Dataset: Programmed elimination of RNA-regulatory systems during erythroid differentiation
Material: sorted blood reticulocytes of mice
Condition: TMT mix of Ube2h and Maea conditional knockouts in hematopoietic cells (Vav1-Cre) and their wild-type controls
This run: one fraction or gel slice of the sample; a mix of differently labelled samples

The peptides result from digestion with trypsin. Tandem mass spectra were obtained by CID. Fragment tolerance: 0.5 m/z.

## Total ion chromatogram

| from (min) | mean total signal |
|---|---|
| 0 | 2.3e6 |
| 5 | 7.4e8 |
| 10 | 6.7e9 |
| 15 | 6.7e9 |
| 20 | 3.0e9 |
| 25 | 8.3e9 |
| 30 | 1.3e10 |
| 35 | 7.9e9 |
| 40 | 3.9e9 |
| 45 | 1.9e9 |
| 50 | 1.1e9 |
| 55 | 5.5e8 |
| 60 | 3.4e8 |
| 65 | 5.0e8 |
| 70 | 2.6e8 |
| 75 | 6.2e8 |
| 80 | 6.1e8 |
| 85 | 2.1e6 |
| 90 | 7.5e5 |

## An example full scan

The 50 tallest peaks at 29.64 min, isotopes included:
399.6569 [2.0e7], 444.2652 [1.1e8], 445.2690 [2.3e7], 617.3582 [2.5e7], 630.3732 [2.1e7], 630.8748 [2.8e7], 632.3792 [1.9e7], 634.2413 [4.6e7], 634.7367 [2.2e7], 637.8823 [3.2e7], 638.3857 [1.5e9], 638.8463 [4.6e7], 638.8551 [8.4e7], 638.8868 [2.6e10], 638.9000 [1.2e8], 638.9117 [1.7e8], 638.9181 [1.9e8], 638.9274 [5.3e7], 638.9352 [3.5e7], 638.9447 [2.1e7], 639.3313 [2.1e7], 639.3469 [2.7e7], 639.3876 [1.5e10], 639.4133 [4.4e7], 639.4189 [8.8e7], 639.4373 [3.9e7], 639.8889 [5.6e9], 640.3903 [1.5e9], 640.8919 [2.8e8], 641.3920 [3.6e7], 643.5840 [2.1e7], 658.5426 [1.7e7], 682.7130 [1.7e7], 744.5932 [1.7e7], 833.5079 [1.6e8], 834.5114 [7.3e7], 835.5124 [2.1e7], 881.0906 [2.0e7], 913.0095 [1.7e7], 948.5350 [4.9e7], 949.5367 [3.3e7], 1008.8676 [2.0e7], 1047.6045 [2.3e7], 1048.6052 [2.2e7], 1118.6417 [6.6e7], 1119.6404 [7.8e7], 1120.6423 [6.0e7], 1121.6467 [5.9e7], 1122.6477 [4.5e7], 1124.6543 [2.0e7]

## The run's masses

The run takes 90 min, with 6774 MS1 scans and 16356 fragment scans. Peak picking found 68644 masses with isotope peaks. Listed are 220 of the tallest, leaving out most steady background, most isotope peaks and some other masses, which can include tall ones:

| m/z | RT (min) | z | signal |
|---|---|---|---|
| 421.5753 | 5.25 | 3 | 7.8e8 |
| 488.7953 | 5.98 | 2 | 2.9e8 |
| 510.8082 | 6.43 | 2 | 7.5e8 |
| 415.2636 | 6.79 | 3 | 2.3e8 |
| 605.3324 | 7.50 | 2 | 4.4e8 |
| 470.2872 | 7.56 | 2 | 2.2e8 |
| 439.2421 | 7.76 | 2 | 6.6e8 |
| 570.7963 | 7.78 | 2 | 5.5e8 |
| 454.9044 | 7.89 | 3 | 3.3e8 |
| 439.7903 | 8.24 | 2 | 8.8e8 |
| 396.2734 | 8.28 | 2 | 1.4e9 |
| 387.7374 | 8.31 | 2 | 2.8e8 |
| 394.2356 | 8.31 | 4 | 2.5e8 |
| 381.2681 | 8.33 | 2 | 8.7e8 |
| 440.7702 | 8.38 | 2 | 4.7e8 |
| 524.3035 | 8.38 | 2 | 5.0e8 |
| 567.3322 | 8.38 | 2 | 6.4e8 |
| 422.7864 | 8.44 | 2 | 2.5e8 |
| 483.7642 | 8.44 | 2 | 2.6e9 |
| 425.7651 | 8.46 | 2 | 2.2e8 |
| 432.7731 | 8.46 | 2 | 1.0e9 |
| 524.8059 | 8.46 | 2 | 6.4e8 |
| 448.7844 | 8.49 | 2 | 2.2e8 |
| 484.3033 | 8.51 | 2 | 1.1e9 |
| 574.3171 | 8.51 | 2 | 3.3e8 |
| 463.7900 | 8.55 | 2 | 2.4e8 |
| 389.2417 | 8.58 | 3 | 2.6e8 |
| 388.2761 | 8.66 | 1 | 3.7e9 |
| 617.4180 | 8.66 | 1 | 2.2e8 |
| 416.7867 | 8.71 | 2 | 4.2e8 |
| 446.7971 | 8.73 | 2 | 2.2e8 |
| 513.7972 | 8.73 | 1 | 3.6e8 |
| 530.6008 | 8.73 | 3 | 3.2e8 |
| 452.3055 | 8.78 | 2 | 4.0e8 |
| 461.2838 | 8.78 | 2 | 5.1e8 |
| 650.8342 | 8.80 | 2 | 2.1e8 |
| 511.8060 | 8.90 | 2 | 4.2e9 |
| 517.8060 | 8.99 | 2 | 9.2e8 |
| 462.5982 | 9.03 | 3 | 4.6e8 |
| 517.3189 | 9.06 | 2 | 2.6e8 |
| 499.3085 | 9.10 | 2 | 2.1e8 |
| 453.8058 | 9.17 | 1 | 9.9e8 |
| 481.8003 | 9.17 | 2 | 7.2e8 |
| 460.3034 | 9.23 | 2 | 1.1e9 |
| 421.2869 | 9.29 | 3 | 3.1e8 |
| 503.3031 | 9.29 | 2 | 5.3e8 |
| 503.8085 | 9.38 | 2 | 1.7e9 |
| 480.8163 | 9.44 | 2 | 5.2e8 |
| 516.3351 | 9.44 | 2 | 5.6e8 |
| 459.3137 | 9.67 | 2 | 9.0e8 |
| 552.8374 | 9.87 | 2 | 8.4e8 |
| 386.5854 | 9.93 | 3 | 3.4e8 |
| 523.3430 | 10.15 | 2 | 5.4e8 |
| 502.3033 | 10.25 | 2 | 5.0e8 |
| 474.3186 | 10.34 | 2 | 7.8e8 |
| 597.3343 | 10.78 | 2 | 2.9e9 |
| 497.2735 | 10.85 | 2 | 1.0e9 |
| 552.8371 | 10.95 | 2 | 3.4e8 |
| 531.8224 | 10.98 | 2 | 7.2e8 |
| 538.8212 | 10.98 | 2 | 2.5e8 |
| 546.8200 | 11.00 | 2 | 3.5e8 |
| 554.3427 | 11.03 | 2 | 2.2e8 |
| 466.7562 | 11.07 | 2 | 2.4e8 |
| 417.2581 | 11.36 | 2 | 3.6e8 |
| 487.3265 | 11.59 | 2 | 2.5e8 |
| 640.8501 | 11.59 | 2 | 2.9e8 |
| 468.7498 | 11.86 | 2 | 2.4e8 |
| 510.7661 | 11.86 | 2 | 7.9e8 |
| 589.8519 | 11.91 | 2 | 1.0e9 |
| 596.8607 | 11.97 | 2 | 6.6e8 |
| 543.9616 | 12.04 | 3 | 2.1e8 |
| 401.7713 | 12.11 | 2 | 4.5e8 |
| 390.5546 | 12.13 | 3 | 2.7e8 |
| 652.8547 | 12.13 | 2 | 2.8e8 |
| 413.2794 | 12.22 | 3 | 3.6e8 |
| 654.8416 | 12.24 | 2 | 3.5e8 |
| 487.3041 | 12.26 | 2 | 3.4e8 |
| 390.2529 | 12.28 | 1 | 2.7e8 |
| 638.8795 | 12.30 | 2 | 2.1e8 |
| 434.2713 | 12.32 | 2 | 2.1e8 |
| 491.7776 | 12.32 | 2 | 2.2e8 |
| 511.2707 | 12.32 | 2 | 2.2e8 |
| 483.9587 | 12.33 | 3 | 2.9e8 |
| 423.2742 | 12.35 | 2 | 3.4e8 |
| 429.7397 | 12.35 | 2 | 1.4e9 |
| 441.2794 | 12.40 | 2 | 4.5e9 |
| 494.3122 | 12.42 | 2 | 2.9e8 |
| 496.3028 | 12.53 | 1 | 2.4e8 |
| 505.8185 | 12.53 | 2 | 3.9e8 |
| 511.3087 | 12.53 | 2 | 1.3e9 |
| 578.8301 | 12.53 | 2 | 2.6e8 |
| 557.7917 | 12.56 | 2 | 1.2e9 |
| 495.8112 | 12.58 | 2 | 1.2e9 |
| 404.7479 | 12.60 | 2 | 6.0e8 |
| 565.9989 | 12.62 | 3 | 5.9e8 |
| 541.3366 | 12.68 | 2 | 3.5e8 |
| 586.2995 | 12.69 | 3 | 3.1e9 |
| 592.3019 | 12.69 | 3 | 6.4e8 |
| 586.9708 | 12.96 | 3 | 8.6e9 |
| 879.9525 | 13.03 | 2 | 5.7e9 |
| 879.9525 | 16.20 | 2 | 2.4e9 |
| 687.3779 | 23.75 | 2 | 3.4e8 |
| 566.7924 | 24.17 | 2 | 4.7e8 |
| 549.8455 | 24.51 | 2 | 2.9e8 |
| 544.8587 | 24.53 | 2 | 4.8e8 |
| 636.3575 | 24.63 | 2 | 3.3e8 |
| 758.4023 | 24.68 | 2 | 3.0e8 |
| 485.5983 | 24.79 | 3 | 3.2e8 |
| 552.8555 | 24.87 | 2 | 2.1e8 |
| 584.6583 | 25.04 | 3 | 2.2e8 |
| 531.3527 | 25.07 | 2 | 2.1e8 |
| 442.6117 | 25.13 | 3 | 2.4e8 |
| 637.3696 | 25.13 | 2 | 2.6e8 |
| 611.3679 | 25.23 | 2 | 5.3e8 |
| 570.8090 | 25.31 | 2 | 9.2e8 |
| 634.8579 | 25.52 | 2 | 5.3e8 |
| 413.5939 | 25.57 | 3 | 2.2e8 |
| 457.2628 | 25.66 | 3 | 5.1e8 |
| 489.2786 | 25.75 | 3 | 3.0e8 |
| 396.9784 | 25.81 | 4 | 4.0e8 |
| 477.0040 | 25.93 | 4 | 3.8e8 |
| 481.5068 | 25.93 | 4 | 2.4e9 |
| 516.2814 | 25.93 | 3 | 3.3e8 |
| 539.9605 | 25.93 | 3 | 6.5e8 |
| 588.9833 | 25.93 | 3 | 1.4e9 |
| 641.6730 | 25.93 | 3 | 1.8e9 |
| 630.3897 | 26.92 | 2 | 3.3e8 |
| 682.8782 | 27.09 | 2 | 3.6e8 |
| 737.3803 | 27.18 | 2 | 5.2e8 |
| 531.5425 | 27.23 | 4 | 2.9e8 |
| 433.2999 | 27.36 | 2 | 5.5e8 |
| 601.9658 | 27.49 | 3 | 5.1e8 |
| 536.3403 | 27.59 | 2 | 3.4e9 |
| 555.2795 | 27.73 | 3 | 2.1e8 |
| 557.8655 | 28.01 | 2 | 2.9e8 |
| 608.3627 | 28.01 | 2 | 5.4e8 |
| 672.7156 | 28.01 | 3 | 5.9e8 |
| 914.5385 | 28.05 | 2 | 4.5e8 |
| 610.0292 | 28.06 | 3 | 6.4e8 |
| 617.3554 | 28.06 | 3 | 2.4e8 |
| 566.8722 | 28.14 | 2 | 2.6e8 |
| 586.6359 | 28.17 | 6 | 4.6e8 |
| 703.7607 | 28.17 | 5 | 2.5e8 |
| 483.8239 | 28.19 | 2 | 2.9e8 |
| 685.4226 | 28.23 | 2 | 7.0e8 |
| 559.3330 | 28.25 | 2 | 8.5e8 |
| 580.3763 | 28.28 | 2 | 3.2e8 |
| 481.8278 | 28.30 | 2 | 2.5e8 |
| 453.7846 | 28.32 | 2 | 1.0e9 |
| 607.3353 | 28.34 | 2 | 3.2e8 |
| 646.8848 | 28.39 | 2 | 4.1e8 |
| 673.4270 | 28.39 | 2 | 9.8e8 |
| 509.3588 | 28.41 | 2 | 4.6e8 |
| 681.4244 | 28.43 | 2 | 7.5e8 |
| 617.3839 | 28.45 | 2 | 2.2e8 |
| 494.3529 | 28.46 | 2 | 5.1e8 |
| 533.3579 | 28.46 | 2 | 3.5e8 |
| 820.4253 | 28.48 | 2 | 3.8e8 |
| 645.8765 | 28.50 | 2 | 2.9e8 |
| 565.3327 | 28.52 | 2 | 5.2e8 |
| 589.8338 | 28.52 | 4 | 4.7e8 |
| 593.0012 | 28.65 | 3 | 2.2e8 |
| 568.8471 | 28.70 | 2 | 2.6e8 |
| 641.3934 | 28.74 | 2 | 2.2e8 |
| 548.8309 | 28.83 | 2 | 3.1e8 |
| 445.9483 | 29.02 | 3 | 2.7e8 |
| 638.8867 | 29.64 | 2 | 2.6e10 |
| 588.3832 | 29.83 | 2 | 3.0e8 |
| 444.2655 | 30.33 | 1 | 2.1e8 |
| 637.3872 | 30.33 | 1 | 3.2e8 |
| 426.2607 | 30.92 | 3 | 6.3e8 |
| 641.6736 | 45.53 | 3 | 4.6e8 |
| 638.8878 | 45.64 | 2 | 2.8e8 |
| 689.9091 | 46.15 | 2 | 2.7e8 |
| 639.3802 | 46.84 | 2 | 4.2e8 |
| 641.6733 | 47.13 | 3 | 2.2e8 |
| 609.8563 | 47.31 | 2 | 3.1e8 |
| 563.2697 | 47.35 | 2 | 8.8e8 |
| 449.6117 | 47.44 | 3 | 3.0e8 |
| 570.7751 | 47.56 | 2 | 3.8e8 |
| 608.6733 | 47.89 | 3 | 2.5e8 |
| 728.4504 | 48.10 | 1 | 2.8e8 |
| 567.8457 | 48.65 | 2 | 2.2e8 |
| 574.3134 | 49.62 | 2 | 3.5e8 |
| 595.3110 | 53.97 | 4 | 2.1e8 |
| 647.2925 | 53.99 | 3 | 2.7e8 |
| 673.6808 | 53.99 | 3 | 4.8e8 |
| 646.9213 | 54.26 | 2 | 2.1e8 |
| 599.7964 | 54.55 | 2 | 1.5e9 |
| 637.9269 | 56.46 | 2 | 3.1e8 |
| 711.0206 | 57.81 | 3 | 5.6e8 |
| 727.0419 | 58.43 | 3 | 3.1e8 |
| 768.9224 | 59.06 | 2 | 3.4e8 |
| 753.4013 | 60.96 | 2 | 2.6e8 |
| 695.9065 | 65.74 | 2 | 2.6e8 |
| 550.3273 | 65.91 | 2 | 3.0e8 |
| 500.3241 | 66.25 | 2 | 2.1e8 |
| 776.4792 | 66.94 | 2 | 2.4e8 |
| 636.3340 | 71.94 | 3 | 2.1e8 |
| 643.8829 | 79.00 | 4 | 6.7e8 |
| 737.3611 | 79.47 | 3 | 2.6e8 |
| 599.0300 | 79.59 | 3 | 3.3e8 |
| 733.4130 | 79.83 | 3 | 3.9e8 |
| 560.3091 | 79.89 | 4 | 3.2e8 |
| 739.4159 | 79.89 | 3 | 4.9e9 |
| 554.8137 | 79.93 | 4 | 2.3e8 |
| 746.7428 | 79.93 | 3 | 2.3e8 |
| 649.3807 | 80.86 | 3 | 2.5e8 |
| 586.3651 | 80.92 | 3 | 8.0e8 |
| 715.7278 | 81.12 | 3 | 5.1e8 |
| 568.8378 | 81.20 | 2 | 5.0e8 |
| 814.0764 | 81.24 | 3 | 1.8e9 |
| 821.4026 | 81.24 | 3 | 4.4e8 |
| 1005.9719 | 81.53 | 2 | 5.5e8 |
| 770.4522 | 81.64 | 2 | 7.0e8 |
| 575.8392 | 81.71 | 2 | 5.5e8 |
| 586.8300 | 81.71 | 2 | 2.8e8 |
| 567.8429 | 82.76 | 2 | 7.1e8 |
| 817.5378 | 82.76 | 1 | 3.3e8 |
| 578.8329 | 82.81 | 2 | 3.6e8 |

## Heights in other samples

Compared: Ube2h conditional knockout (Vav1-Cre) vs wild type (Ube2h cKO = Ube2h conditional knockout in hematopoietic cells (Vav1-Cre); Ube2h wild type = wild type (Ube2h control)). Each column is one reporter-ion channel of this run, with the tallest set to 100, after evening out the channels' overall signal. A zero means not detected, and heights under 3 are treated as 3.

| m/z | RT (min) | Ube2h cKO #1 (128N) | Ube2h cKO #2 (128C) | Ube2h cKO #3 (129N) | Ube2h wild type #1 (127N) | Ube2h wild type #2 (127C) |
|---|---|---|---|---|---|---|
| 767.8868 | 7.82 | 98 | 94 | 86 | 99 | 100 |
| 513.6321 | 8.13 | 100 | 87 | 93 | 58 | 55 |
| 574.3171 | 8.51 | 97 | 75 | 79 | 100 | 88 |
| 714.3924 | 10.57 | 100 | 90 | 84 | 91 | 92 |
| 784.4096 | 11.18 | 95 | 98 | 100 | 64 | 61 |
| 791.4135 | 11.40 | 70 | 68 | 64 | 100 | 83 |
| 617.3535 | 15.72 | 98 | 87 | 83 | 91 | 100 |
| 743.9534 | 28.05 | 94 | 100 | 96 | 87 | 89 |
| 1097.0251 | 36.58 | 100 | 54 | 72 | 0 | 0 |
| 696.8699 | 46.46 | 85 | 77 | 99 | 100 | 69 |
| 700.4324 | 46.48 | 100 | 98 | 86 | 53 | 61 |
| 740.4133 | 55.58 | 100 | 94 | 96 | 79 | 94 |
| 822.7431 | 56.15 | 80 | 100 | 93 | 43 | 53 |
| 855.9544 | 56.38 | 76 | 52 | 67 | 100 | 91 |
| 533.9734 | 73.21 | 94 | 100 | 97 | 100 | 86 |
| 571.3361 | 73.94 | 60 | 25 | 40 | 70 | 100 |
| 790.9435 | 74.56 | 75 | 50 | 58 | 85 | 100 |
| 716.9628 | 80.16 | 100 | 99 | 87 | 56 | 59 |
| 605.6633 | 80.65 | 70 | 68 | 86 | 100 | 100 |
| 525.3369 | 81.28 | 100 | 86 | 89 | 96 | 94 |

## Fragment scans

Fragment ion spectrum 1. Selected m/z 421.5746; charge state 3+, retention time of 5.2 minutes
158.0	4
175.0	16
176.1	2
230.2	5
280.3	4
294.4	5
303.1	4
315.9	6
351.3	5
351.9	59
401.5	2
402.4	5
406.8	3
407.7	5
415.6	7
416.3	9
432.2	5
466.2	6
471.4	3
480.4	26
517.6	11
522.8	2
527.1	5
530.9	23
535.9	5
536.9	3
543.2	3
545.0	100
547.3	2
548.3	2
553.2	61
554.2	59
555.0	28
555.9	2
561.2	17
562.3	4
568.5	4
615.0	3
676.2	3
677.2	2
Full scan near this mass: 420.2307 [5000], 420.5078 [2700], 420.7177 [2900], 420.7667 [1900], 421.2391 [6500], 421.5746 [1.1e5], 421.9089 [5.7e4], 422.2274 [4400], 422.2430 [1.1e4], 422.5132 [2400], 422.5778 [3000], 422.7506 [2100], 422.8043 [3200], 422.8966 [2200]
Best hit: [+229.1629]-K[+229.1629]DEAGER, 95%
Source protein: Polyamine-modulated factor 1-binding protein 1 (PMFBP1, Q8TBY8, Homo sapiens)
Ions assigned: 175.0 y1 | 432.2 y4 | 561.2 y5 | 676.2 y6 | 351.9 b2++ | 416.3 b3++ | 480.4 b5++ | 545.0 b6++ | 158.0 y1-NH3 | 562.3 y5 13C | 677.2 y6 13C

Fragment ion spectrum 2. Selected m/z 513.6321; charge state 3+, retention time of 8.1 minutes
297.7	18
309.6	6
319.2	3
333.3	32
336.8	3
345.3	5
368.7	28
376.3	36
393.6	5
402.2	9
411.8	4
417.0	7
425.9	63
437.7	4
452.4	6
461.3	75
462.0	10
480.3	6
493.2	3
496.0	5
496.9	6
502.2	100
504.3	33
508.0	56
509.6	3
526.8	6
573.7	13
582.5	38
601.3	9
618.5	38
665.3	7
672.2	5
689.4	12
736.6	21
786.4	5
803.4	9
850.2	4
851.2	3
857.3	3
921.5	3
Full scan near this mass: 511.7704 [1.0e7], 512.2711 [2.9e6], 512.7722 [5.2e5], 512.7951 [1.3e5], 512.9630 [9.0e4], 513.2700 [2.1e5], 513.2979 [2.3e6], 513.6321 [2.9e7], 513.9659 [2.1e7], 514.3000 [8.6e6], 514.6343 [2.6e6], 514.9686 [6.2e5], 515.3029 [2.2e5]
Best hit: [+229.1629]-LHNAANANQK[+229.1629], 99%
Source protein: CCR4-NOT transcription complex subunit 3 (Cnot3, Q8K0V4)
Ions assigned: 376.3 y1 | 504.3 y2 | 618.5 y3 | 309.6 y3++ | 689.4 y4 | 345.3 y4++ | 803.4 y5 | 402.2 y5++ | 437.7 y6++ | 480.3 b2 | 297.7 b3++ | 665.3 b4 | 333.3 b4++ | 736.6 b5 | 368.7 b5++ | 425.9 b6++ | 921.5 b7 | 461.3 b7++ | 582.5 b9++ | 601.3 y3-NH3 | 786.4 y5-NH3 | 573.7 b9-H2O++ or b9-NH3++ | 508.0 prec-H2O+++

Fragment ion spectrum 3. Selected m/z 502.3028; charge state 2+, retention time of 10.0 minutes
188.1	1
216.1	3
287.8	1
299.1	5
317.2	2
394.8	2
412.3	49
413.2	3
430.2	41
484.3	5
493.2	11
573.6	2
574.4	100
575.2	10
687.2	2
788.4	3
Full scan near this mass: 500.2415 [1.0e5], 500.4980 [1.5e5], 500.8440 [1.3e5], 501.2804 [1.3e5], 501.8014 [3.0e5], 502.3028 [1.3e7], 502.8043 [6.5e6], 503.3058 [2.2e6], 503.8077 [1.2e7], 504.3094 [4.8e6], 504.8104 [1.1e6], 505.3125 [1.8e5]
Best hit: NTTIPTK[+229.1629], 98%
Source protein: Heat shock cognate 71 kDa protein (Hspa8, P63017) (or a close relative)
Ions assigned: 574.4 y3 | 788.4 y5 | 216.1 b2 | 317.2 b3 | 430.2 b4 | 299.1 b3-H2O | 412.3 b4-H2O | 188.1 a2 | 493.2 prec-H2O++ | 575.2 y3 13C

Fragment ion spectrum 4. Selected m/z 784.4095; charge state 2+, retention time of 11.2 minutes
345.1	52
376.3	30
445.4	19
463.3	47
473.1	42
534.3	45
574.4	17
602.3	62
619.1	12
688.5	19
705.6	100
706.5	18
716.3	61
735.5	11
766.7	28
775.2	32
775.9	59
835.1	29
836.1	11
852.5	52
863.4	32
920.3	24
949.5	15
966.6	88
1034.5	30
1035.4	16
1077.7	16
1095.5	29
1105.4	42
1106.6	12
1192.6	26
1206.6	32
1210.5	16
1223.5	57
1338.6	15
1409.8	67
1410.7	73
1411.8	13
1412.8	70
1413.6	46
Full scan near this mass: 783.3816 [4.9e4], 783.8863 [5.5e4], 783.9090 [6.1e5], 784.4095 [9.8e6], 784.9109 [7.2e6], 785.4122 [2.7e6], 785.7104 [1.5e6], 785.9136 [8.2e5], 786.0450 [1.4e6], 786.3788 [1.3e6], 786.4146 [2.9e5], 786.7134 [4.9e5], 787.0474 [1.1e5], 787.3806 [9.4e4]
Best hit: [+229.1629]-DQENFGNASK[+229.1629], 99%
Source protein: Intersectin-2 (Itsn2, Q9Z0R6)
Ions assigned: 376.3 y1 | 463.3 y2 | 534.3 y3 | 705.6 y5 | 852.5 y6 | 966.6 y7 | 1095.5 y8 | 1223.5 y9 | 345.1 b1 | 473.1 b2 | 602.3 b3 | 716.3 b4 | 863.4 b5 | 920.3 b6 | 1034.5 b7 | 1105.4 b8 | 1192.6 b9 | 949.5 y7-NH3 | 574.4 a3 | 445.4 a2 or y2-H2O | 688.5 a4 or y5-NH3 | 775.2 prec-H2O++ | 706.5 y5 13C | 1035.4 b7 13C | 1106.6 b8 13C

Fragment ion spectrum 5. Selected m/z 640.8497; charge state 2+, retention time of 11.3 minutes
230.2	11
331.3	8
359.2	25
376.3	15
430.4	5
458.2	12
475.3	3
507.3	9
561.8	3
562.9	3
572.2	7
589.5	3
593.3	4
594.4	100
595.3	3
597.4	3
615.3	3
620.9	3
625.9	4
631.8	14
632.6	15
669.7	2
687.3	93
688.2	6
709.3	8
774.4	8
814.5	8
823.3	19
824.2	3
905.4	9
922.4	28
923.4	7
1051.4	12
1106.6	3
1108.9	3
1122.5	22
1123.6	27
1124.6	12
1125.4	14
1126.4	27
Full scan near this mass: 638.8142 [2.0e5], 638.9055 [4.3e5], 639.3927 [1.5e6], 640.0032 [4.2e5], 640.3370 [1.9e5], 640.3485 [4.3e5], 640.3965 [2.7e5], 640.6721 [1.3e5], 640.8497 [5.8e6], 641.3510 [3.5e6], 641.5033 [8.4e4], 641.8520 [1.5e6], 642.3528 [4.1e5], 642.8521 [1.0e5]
Best hit: [+229.1629]-EVNDSMK[+229.1629], 99%
Source protein: Exportin-7 (Xpo7, Q9EPK7)
Ions assigned: 376.3 y1 | 507.3 y2 | 594.4 y3 | 709.3 y4 | 823.3 y5 | 922.4 y6 | 359.2 b1 | 458.2 b2 | 572.2 b3 | 687.3 b4 | 774.4 b5 | 905.4 b6 | 331.3 a1 | 430.4 a2 | 631.8 prec-H2O++ | 632.6 prec-NH3++ | 595.3 y3 13C | 688.2 b4 13C | 824.2 y5 13C | 923.4 y6 13C

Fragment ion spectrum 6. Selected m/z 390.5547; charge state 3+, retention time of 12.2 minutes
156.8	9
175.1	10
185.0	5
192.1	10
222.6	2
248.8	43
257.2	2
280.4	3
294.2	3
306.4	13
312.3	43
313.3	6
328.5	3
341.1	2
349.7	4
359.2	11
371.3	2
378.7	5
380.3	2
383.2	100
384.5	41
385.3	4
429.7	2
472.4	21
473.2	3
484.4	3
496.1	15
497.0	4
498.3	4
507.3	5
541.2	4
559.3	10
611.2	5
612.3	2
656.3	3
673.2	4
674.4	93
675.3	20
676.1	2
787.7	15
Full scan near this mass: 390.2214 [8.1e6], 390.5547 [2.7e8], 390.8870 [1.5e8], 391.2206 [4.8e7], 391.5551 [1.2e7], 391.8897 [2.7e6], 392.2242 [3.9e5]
Best hit: [+229.1629]-ELSDIAHR, 99%
Source protein: Fructose-bisphosphate aldolase A (Aldoa, P05064)
Ions assigned: 175.1 y1 | 312.3 y2 | 156.8 y2++ | 383.2 y3 | 192.1 y3++ | 248.8 y4++ | 611.2 y5 | 306.4 y5++ | 349.7 y6++ | 359.2 b1 | 472.4 b2 | 559.3 b3 | 674.4 b4 | 429.7 b6++ | 498.3 b7++ | 294.2 y2-H2O | 656.3 b4-H2O | 473.2 b2 13C | 612.3 y5 13C | 675.3 b4 13C

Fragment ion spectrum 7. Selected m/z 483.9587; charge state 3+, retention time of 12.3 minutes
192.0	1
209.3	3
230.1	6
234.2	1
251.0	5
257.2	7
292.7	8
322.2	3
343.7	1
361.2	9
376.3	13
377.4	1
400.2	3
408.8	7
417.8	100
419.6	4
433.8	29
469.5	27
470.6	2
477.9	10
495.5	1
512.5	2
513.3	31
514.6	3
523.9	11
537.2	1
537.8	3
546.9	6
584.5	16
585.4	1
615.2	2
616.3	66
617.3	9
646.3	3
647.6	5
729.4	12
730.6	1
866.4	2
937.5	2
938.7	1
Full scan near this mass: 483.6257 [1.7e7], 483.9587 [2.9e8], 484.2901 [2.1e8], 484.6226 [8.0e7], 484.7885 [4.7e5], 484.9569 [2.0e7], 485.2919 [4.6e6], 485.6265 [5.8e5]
Best hit: [+229.1629]-ALSDLHAHK[+229.1629], 99%
Source protein: Hemoglobin subunit alpha (Hba, P01942) (or a close relative)
Ions assigned: 376.3 y1 | 513.3 y2 | 257.2 y2++ | 584.5 y3 | 292.7 y3++ | 361.2 y4++ | 417.8 y5++ | 616.3 b4 | 729.4 b5 | 866.4 b6 | 433.8 b6++ | 937.5 b7 | 469.5 b7++ | 537.8 b8++ | 408.8 y5-H2O++ | 477.9 prec-H2O+++ | 377.4 y1 13C | 585.4 y3 13C | 617.3 b4 13C | 730.6 b5 13C

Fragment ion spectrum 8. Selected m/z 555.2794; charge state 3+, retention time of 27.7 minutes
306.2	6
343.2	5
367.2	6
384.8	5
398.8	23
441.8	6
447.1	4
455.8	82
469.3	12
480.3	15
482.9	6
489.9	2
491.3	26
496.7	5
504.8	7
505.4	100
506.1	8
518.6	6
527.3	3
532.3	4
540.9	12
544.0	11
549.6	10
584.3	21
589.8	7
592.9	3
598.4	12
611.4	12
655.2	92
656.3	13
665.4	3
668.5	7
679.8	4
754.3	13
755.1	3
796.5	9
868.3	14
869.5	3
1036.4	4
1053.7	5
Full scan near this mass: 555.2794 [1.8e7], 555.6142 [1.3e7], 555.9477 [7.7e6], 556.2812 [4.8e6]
Best hit: [+229.1629]-HIMGQNVADYMR, 99%
Source protein: Large ribosomal subunit protein uL18 (Rpl5, P47962)
Ions assigned: 469.3 y3 | 584.3 y4 | 655.2 y5 | 754.3 y6 | 868.3 y7 | 1053.7 y9 | 527.3 y9++ | 592.9 y10++ | 367.2 b1 | 480.3 b2 | 611.4 b3 | 668.5 b4 | 796.5 b5 | 398.8 b5++ | 455.8 b6++ | 505.4 b7++ | 540.9 b8++ | 598.4 b9++ | 679.8 b10++ | 489.9 y8-H2O++ | 549.6 prec-H2O+++ | 656.3 y5 13C | 869.5 y7 13C

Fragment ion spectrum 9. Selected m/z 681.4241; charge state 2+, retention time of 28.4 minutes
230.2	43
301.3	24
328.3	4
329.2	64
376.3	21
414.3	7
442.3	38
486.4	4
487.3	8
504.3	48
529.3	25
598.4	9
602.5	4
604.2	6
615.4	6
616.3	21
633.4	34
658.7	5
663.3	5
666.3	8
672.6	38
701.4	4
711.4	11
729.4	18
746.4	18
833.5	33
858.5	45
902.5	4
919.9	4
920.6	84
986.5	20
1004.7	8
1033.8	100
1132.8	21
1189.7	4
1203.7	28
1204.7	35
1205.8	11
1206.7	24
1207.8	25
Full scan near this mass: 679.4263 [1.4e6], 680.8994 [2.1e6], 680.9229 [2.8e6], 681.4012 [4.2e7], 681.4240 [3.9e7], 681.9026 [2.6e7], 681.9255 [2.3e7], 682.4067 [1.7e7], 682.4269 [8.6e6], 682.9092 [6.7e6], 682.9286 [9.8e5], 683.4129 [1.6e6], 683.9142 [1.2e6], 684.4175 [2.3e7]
Best hit: [+229.1629]-VISSIEQK[+229.1629], 95%
Source protein: 14-3-3 protein theta (Ywhaq, P68254) (or a close relative)
Ions assigned: 376.3 y1 | 504.3 y2 | 633.4 y3 | 746.4 y4 | 833.5 y5 | 920.6 y6 | 1033.8 y7 | 329.2 b1 | 442.3 b2 | 529.3 b3 | 616.3 b4 | 729.4 b5 | 858.5 b6 | 986.5 b7 | 486.4 y2-H2O | 487.3 y2-NH3 | 615.4 y3-H2O | 902.5 y6-H2O | 598.4 b4-H2O | 711.4 b5-H2O | 301.3 a1 | 414.3 a2 | 701.4 a5 | 672.6 prec-H2O++

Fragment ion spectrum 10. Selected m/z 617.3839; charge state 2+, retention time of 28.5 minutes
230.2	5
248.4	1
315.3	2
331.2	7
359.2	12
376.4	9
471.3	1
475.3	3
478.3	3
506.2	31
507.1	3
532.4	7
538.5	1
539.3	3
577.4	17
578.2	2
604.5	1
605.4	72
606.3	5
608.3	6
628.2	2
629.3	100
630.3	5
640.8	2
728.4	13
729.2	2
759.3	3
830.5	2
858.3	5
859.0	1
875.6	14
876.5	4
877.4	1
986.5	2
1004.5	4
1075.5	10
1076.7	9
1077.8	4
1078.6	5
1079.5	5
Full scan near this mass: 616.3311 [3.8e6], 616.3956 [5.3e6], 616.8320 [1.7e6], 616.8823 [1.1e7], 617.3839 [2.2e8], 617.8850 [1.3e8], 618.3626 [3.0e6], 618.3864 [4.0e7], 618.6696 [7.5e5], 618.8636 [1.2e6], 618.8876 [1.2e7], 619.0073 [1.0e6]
Best hit: [+229.1629]-EFVPGVK[+229.1629], 99%
Source protein: Polyadenylate-binding protein-interacting protein 2 (Paip2, Q9D6V8) (or a close relative)
Ions assigned: 376.4 y1 | 475.3 y2 | 532.4 y3 | 629.3 y4 | 728.4 y5 | 875.6 y6 | 359.2 b1 | 506.2 b2 | 605.4 b3 | 759.3 b5 | 331.2 a1 | 478.3 a2 | 577.4 a3 | 608.3 prec-H2O++ | 507.1 b2 13C | 606.3 b3 13C | 630.3 y4 13C | 729.2 y5 13C | 876.5 y6 13C

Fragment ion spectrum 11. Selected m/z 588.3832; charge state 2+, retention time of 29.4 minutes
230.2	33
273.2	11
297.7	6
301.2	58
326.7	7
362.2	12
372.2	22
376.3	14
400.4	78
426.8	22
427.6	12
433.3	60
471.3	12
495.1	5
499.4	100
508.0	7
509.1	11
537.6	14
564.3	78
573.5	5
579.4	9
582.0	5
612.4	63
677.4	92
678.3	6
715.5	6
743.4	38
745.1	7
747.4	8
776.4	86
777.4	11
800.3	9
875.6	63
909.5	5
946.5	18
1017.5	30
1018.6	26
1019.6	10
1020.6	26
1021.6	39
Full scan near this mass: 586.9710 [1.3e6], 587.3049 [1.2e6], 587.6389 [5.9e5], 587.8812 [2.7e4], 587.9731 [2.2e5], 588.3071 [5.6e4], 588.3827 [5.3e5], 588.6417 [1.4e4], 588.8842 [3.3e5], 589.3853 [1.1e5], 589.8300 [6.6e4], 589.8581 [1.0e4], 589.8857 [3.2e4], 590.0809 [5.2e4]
Best hit: [+229.1629]-AVVLMGK[+229.1629], 99%
Source protein: Large ribosomal subunit protein uL10 (Rplp0, P14869)
Ions assigned: 376.3 y1 | 433.3 y2 | 564.3 y3 | 677.4 y4 | 776.4 y5 | 875.6 y6 | 301.2 b1 | 400.4 b2 | 499.4 b3 | 612.4 b4 | 743.4 b5 | 273.2 a1 | 372.2 a2 | 471.3 a3 | 715.5 a5 | 579.4 prec-H2O++ | 678.3 y4 13C | 777.4 y5 13C

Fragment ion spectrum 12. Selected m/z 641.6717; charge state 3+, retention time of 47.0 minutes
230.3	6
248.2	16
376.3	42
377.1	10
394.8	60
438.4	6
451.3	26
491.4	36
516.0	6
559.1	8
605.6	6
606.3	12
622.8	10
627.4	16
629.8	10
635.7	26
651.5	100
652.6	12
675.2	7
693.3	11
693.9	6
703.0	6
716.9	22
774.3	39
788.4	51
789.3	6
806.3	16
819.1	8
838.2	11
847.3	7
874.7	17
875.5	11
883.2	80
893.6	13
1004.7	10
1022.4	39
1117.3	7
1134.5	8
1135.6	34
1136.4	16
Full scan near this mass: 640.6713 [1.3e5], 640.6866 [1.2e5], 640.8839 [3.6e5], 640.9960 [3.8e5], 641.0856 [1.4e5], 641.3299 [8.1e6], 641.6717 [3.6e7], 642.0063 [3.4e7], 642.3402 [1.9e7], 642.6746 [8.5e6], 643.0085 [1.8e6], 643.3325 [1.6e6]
Best hit: [+229.1629]-GTFASLSELHC[+57.0215]DK[+229.1629], 99%
Source protein: Hemoglobin subunit beta-1 (Hbb-b1, P02088) (or a close relative)
Ions assigned: 376.3 y1 | 491.4 y2 | 651.5 y3 | 788.4 y4 | 451.3 y5++ | 516.0 y6++ | 819.1 y12++ | 606.3 b4 | 693.3 b5 | 806.3 b6 | 893.6 b7 | 1022.4 b8 | 1135.6 b9 | 716.9 b11++ | 774.3 b12++ | 875.5 b7-H2O | 438.4 b7-H2O++ | 394.8 b6-H2O++ or y4++ | 635.7 prec-H2O+++ | 377.1 y1 13C | 652.6 y3 13C | 789.3 y4 13C

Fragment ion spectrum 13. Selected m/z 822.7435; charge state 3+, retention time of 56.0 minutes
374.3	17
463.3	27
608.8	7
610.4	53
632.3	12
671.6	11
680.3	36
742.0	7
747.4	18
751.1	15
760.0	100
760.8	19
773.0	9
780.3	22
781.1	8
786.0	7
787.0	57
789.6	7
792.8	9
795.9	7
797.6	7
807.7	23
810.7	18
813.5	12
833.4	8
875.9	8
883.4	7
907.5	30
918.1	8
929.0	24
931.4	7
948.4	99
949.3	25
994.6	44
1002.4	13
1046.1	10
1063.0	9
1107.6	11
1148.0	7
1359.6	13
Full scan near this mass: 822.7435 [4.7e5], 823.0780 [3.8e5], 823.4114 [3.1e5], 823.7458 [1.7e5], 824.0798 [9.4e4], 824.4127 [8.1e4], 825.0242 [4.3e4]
Best hit: [+229.1629]-LC[+57.0215]ENSDPTNVLSC[+57.0215]HFSK[+229.1629], 99%
Source protein: Ubiquitin carboxyl-terminal hydrolase 4 (Usp4, P35123)
Ions assigned: 463.3 y2 | 610.4 y3 | 747.4 y4 | 374.3 y4++ | 907.5 y5 | 994.6 y6 | 1107.6 y7 | 760.0 y11++ | 918.1 y14++ | 632.3 b3 | 833.4 b5 | 948.4 b6 | 1359.6 b10 | 680.3 b10++ | 780.3 b12++ | 929.0 b14++ | 1002.4 b15++ | 1046.1 b16++ | 751.1 y11-H2O++ | 931.4 b6-NH3 | 949.3 b6 13C

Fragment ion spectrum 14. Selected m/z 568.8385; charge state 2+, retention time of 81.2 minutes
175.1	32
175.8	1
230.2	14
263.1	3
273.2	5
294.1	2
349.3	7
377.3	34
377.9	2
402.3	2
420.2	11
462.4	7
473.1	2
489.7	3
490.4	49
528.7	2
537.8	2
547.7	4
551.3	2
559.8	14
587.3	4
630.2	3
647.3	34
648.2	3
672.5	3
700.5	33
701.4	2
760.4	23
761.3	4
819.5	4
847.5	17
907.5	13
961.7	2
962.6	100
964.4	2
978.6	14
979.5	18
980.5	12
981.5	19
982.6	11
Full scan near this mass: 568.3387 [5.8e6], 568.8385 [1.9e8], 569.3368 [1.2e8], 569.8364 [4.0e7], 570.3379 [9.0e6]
Best hit: [+229.1629]-FLPLFDR, 99%
Source protein: 10 kDa heat shock protein, mitochondrial (Hspe1, Q64433)
Ions assigned: 175.1 y1 | 647.3 y5 | 760.4 y6 | 377.3 b1 | 490.4 b2 | 587.3 b3 | 700.5 b4 | 847.5 b5 | 962.6 b6 | 273.2 y2-NH3 | 420.2 y3-NH3 | 630.2 y5-NH3 | 349.3 a1 | 462.4 a2 | 672.5 a4 | 819.5 a5 | 559.8 prec-H2O++ | 648.2 y5 13C | 701.4 b4 13C | 761.3 y6 13C

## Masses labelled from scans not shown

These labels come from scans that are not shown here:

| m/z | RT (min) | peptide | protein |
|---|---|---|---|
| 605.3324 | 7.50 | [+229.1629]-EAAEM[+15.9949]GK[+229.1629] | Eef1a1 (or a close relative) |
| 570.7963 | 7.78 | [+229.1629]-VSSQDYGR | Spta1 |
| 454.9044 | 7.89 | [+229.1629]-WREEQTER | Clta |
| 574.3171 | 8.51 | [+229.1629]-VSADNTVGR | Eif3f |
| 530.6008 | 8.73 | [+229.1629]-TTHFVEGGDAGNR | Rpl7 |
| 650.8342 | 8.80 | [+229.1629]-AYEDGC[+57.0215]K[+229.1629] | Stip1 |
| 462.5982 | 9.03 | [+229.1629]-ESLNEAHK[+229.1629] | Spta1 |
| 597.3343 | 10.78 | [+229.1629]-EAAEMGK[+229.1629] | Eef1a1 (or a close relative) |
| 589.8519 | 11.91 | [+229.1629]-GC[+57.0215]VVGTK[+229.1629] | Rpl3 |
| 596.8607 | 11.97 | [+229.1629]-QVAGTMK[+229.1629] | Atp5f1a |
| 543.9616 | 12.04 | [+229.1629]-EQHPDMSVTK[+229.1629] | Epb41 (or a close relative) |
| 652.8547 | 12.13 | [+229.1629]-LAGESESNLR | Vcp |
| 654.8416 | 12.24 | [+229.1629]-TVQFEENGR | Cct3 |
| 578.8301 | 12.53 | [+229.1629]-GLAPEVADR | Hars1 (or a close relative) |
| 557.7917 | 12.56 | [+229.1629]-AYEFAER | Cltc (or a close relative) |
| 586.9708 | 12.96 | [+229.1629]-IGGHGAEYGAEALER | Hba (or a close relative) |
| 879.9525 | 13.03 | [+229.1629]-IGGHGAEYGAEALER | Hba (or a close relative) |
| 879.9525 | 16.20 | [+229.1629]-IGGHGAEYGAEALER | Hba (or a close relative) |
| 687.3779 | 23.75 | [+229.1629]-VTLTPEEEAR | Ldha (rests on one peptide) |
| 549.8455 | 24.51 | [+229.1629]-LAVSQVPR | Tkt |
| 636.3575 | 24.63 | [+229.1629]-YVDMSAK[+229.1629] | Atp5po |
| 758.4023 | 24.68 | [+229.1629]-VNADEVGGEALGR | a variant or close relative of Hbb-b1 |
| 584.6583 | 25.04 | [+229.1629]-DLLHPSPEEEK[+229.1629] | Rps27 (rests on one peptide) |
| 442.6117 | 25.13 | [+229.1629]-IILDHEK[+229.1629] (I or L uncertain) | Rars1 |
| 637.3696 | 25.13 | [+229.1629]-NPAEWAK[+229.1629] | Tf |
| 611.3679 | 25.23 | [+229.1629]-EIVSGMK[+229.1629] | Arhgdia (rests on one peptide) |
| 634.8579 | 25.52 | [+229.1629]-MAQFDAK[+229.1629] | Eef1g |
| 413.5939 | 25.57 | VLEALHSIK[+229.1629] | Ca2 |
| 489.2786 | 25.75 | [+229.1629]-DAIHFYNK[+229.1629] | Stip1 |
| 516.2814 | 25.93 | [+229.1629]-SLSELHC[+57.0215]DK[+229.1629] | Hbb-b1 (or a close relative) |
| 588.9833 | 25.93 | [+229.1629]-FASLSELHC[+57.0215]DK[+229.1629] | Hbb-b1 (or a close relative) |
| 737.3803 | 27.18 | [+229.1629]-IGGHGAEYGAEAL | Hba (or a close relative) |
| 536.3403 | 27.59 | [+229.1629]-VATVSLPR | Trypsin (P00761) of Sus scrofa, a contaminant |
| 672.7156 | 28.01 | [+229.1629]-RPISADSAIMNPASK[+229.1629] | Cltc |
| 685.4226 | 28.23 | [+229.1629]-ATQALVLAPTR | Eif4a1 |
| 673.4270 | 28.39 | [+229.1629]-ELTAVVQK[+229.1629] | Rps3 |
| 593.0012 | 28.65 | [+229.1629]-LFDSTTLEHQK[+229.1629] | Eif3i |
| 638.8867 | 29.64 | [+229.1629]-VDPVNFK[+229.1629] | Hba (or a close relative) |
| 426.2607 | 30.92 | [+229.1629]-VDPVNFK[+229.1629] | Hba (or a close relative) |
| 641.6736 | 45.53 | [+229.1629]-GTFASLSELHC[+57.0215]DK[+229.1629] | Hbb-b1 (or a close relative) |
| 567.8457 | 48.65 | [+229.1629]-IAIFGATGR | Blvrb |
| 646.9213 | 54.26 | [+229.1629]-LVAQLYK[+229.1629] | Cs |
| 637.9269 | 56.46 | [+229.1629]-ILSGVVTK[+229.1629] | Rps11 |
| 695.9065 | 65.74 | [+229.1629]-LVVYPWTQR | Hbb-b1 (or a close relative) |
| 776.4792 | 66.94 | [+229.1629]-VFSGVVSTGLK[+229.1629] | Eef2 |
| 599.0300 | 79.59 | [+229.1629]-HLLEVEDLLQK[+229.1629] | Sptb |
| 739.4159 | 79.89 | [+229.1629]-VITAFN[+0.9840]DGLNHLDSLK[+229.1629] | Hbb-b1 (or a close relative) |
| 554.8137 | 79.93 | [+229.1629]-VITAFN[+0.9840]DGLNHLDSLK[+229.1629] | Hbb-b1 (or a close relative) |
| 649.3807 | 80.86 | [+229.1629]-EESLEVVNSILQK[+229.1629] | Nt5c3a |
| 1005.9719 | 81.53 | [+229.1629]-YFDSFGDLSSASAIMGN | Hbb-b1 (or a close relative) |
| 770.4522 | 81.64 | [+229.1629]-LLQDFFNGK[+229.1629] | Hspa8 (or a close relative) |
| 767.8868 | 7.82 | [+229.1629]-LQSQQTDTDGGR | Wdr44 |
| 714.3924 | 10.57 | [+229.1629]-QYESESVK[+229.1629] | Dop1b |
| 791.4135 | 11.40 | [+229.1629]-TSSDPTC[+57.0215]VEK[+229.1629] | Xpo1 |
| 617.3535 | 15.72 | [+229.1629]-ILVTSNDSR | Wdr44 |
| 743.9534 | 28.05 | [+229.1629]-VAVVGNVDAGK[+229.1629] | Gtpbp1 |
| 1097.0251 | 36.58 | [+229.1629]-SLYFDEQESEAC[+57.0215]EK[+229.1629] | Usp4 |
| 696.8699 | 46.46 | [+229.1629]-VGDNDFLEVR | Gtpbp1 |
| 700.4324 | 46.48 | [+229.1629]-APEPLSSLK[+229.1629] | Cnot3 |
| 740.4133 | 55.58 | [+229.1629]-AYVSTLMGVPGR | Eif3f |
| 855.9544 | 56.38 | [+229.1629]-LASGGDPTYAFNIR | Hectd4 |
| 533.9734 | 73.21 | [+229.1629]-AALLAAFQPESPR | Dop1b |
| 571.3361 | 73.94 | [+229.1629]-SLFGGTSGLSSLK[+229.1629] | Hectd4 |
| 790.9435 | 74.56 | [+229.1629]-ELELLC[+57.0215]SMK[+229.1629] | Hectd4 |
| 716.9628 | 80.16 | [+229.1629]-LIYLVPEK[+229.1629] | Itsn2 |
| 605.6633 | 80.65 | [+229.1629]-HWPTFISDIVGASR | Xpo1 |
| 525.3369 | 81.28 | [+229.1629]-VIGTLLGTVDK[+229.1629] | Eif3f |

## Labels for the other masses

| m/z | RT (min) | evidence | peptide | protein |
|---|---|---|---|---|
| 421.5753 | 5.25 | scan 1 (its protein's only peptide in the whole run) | [+229.1629]-K[+229.1629]DEAGER | PMFBP1 (rests on one peptide) |
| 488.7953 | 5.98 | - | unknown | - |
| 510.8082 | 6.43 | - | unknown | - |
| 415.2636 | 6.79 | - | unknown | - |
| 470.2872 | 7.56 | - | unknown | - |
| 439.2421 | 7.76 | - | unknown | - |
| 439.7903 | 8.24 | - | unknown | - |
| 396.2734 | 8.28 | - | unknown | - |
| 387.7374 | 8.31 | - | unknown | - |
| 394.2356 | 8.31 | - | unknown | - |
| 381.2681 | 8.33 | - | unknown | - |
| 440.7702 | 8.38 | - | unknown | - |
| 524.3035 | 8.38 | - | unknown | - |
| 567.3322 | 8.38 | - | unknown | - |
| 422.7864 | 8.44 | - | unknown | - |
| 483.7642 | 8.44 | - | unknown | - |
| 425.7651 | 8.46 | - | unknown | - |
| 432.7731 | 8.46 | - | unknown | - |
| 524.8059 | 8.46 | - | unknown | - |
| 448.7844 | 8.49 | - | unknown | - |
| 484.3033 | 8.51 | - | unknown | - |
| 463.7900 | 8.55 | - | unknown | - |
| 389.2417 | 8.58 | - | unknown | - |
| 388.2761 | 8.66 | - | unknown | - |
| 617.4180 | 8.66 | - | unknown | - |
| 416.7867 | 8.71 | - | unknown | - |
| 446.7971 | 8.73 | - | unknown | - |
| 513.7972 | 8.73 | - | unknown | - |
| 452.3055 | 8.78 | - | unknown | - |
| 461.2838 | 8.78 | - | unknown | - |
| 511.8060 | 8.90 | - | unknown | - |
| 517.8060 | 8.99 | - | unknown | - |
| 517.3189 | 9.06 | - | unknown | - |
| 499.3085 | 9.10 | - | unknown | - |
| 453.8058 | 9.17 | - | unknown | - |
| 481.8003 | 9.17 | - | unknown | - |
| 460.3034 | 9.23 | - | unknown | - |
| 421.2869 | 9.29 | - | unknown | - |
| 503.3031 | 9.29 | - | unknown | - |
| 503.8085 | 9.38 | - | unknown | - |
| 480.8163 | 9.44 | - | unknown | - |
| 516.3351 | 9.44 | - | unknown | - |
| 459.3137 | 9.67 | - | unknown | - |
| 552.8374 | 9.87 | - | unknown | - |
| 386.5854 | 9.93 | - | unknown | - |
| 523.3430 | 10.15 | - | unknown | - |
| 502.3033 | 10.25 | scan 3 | NTTIPTK[+229.1629] | Hspa8 (or a close relative) |
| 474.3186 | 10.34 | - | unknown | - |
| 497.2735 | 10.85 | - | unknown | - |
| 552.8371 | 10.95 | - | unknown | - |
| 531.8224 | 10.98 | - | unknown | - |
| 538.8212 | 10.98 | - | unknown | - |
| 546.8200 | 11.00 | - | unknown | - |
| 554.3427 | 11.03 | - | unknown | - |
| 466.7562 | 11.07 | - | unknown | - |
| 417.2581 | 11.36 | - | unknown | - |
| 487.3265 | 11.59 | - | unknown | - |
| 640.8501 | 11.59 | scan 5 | [+229.1629]-EVNDSMK[+229.1629] | Xpo7 |
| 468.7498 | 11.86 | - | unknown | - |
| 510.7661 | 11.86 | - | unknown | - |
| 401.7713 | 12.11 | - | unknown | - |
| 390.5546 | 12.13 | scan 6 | [+229.1629]-ELSDIAHR | Aldoa |
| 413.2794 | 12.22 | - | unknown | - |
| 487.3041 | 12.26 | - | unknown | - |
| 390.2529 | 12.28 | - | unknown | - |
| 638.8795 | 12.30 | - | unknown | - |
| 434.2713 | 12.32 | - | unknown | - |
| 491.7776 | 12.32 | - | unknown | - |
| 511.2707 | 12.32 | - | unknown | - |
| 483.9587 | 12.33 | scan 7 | [+229.1629]-ALSDLHAHK[+229.1629] | Hba (or a close relative) |
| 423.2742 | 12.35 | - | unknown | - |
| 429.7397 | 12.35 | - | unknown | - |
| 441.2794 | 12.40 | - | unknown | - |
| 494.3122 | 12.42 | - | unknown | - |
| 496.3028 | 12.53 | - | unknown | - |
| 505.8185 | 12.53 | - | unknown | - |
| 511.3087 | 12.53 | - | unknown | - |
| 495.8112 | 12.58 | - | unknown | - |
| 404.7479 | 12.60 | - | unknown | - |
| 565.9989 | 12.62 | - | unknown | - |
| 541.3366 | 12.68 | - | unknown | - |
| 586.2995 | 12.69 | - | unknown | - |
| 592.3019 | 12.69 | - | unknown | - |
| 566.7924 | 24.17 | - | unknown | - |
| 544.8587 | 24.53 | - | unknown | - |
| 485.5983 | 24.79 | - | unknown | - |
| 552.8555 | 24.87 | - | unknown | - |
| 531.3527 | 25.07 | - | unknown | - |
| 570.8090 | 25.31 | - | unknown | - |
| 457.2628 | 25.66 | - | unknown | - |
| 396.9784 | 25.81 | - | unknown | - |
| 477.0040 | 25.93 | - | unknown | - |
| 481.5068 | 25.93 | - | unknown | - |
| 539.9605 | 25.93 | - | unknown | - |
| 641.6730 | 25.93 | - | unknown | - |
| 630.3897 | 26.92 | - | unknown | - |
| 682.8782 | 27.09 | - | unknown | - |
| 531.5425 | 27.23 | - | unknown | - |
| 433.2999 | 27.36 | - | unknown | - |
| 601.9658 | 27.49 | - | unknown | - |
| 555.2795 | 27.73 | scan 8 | [+229.1629]-HIMGQNVADYMR | Rpl5 |
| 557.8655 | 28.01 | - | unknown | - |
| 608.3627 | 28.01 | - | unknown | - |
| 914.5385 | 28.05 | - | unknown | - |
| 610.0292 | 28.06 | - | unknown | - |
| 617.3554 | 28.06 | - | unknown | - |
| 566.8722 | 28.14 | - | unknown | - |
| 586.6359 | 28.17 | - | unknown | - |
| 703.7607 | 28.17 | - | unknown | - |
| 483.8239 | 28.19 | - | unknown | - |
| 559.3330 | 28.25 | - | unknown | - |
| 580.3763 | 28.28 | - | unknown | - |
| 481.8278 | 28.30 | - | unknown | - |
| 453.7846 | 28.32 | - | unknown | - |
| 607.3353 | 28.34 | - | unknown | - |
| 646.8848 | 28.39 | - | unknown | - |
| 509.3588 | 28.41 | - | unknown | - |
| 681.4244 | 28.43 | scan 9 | [+229.1629]-VISSIEQK[+229.1629] | Ywhaq (or a close relative) |
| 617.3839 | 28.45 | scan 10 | [+229.1629]-EFVPGVK[+229.1629] | Paip2 (or a close relative) |
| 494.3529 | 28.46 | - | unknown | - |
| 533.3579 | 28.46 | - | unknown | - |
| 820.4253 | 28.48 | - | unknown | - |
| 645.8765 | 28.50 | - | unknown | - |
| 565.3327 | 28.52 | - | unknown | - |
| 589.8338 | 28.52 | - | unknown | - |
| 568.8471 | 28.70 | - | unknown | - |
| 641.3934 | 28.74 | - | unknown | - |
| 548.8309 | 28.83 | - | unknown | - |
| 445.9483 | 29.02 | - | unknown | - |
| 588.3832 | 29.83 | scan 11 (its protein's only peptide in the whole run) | [+229.1629]-AVVLMGK[+229.1629] | Rplp0 (rests on one peptide) |
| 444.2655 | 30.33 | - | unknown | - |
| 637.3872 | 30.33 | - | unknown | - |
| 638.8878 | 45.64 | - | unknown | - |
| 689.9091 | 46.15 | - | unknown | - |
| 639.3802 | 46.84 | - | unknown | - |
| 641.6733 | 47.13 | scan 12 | [+229.1629]-GTFASLSELHC[+57.0215]DK[+229.1629] | Hbb-b1 (or a close relative) |
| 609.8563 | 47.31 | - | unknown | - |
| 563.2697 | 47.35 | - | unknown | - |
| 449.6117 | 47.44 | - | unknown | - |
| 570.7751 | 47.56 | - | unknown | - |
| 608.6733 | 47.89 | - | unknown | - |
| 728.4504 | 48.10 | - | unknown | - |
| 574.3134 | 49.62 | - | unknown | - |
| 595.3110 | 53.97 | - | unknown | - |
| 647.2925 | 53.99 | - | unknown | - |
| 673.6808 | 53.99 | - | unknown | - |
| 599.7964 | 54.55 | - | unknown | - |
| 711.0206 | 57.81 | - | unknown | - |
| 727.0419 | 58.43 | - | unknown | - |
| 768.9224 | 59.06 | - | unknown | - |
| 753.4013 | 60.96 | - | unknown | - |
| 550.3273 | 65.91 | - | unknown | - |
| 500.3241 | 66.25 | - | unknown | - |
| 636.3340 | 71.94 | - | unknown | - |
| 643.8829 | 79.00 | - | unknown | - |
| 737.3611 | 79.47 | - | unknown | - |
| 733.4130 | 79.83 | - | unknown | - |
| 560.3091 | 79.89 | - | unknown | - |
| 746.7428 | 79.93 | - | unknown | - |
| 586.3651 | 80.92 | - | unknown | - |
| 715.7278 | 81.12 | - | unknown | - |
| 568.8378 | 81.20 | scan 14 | [+229.1629]-FLPLFDR | Hspe1 |
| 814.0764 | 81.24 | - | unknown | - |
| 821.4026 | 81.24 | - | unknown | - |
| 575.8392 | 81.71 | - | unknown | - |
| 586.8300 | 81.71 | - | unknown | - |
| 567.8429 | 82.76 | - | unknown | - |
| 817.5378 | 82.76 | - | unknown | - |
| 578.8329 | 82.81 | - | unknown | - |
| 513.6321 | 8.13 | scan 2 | [+229.1629]-LHNAANANQK[+229.1629] | Cnot3 |
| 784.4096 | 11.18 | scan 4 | [+229.1629]-DQENFGNASK[+229.1629] | Itsn2 |
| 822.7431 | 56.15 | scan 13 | [+229.1629]-LC[+57.0215]ENSDPTNVLSC[+57.0215]HFSK[+229.1629] | Usp4 |

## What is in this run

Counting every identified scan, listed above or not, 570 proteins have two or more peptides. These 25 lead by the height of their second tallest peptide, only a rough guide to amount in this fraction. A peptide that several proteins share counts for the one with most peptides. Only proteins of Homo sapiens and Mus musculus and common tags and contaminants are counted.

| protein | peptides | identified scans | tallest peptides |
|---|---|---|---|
| Hemoglobin subunit alpha (Hba, P01942) | 30 | 140 | 2.6e10 8.6e9 5.2e8 |
| Hemoglobin subunit beta-1 (Hbb-b1, P02088) | 33 | 93 | 4.9e9 2.0e9 1.4e9 |
| Clathrin heavy chain 1 (Cltc, Q68FD5) | 13 | 16 | 1.2e9 5.9e8 2.1e7 |
| Heat shock cognate 71 kDa protein (Hspa8, P63017) | 10 | 14 | 7.0e8 5.0e8 2.0e8 |
| Spectrin alpha chain, erythrocytic 1 (Spta1, P08032) | 18 | 26 | 5.5e8 4.6e8 1.7e8 |
| Transitional endoplasmic reticulum ATPase (Vcp, Q01853) | 5 | 6 | 3.3e8 2.8e8 3.1e7 |
| Carbonic anhydrase 2 (Ca2, P00920) | 7 | 7 | 3.5e8 2.2e8 7.1e7 |
| Stress-induced-phosphoprotein 1 (Stip1, Q60864) | 5 | 6 | 3.0e8 2.1e8 6.7e7 |
| Keratin, type I cytoskeletal 10 (KRT10, P13645, Homo sapiens), a common contaminant | 6 | 8 | 1.3e9 1.9e8 1.9e7 |
| Clathrin light chain A (Clta, O08585) | 2 | 2 | 3.3e8 1.8e8 |
| Spectrin beta chain, erythrocytic (Sptb, P15508) | 16 | 19 | 3.3e8 1.5e8 1.2e8 |
| Elongation factor 2 (Eef2, P58252) | 10 | 16 | 2.4e8 1.5e8 1.4e8 |
| Cytosolic 5'-nucleotidase 3A (Nt5c3a, Q9D020) | 6 | 10 | 2.5e8 1.3e8 3.9e7 |
| Eukaryotic translation initiation factor 3 subunit A (Eif3a, P23116) | 5 | 6 | 1.6e8 1.3e8 2.5e7 |
| Flavin reductase (NADPH) (Blvrb, Q923D2) | 7 | 14 | 2.2e8 1.2e8 2.0e7 |
| Small ribosomal subunit protein uS3 (Rps3, P62908) | 6 | 13 | 9.8e8 1.2e8 6.9e7 |
| Eukaryotic translation initiation factor 3 subunit I (Eif3i, Q9QZD9) | 3 | 5 | 2.2e8 1.0e8 1.9e7 |
| Rab GDP dissociation inhibitor beta (Gdi2, Q61598) | 5 | 7 | 1.6e8 9.7e7 5.9e6 |
| Threonine--tRNA ligase 1, cytoplasmic (Tars1, Q9D0R2) | 7 | 7 | 1.8e8 8.7e7 1.3e7 |
| Exportin-7 (Xpo7, Q9EPK7) | 3 | 6 | 2.9e8 8.7e7 5.2e6 |
| Annexin A7 (Anxa7, Q07076) | 3 | 6 | 1.3e8 8.4e7 4.2e5 |
| 26S proteasome regulatory subunit 10B (Psmc6, P62334) | 3 | 3 | 1.3e8 7.9e7 2.6e5 |
| Heat shock 70 kDa protein 4 (Hspa4, Q61316) | 4 | 5 | 1.1e8 7.8e7 2.6e7 |
| Stress-70 protein, mitochondrial (Hspa9, P38647) | 9 | 9 | 2.1e8 7.2e7 3.9e7 |
| Band 3 anion transport protein (Slc4a1, P04919) | 6 | 9 | 1.1e8 7.1e7 6.4e7 |

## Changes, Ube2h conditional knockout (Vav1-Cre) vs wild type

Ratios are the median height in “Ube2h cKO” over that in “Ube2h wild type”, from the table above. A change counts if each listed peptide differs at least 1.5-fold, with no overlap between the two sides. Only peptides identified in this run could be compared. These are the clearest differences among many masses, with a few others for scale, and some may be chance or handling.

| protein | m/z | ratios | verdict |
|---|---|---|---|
| Ubiquitin carboxyl-terminal hydrolase 4 (Usp4, P35123) | 822.7431, 1097.0251 | 1.9, over 24 | up in Ube2h cKO |
| CCR4-NOT transcription complex subunit 3 (Cnot3, Q8K0V4) | 513.6321, 700.4324 | 1.6, 1.7 | up in Ube2h cKO |
| Intersectin-2 (Itsn2, Q9Z0R6) | 784.4096, 716.9628 | 1.6, 1.7 | up in Ube2h cKO |
| GTP-binding protein 1 (Gtpbp1, O08582) | 743.9534, 696.8699 | 1.1, 1 | no clear difference |
| Protein DOP1B (Dop1b, Q3UHQ6) | 714.3924, 533.9734 | 0.98, 1 | no clear difference |
| Eukaryotic translation initiation factor 3 subunit F (Eif3f, Q9DCH4) | 574.3171, 740.4133, 525.3369 | 0.84, 1.1, 0.94 | no clear difference |
| WD repeat-containing protein 44 (Wdr44, Q6NVE8) | 767.8868, 617.3535 | 0.94, 0.91 | no clear difference |
| Exportin-1 (Xpo1, Q6P5F9) | 791.4135, 605.6633 | 0.74, 0.7 | no clear difference |
| HECT domain E3 ubiquitin protein ligase 4 (Hectd4, E9Q2E4) | 855.9544, 790.9435, 571.3361 | 0.7, 0.63, 0.47 | no clear difference |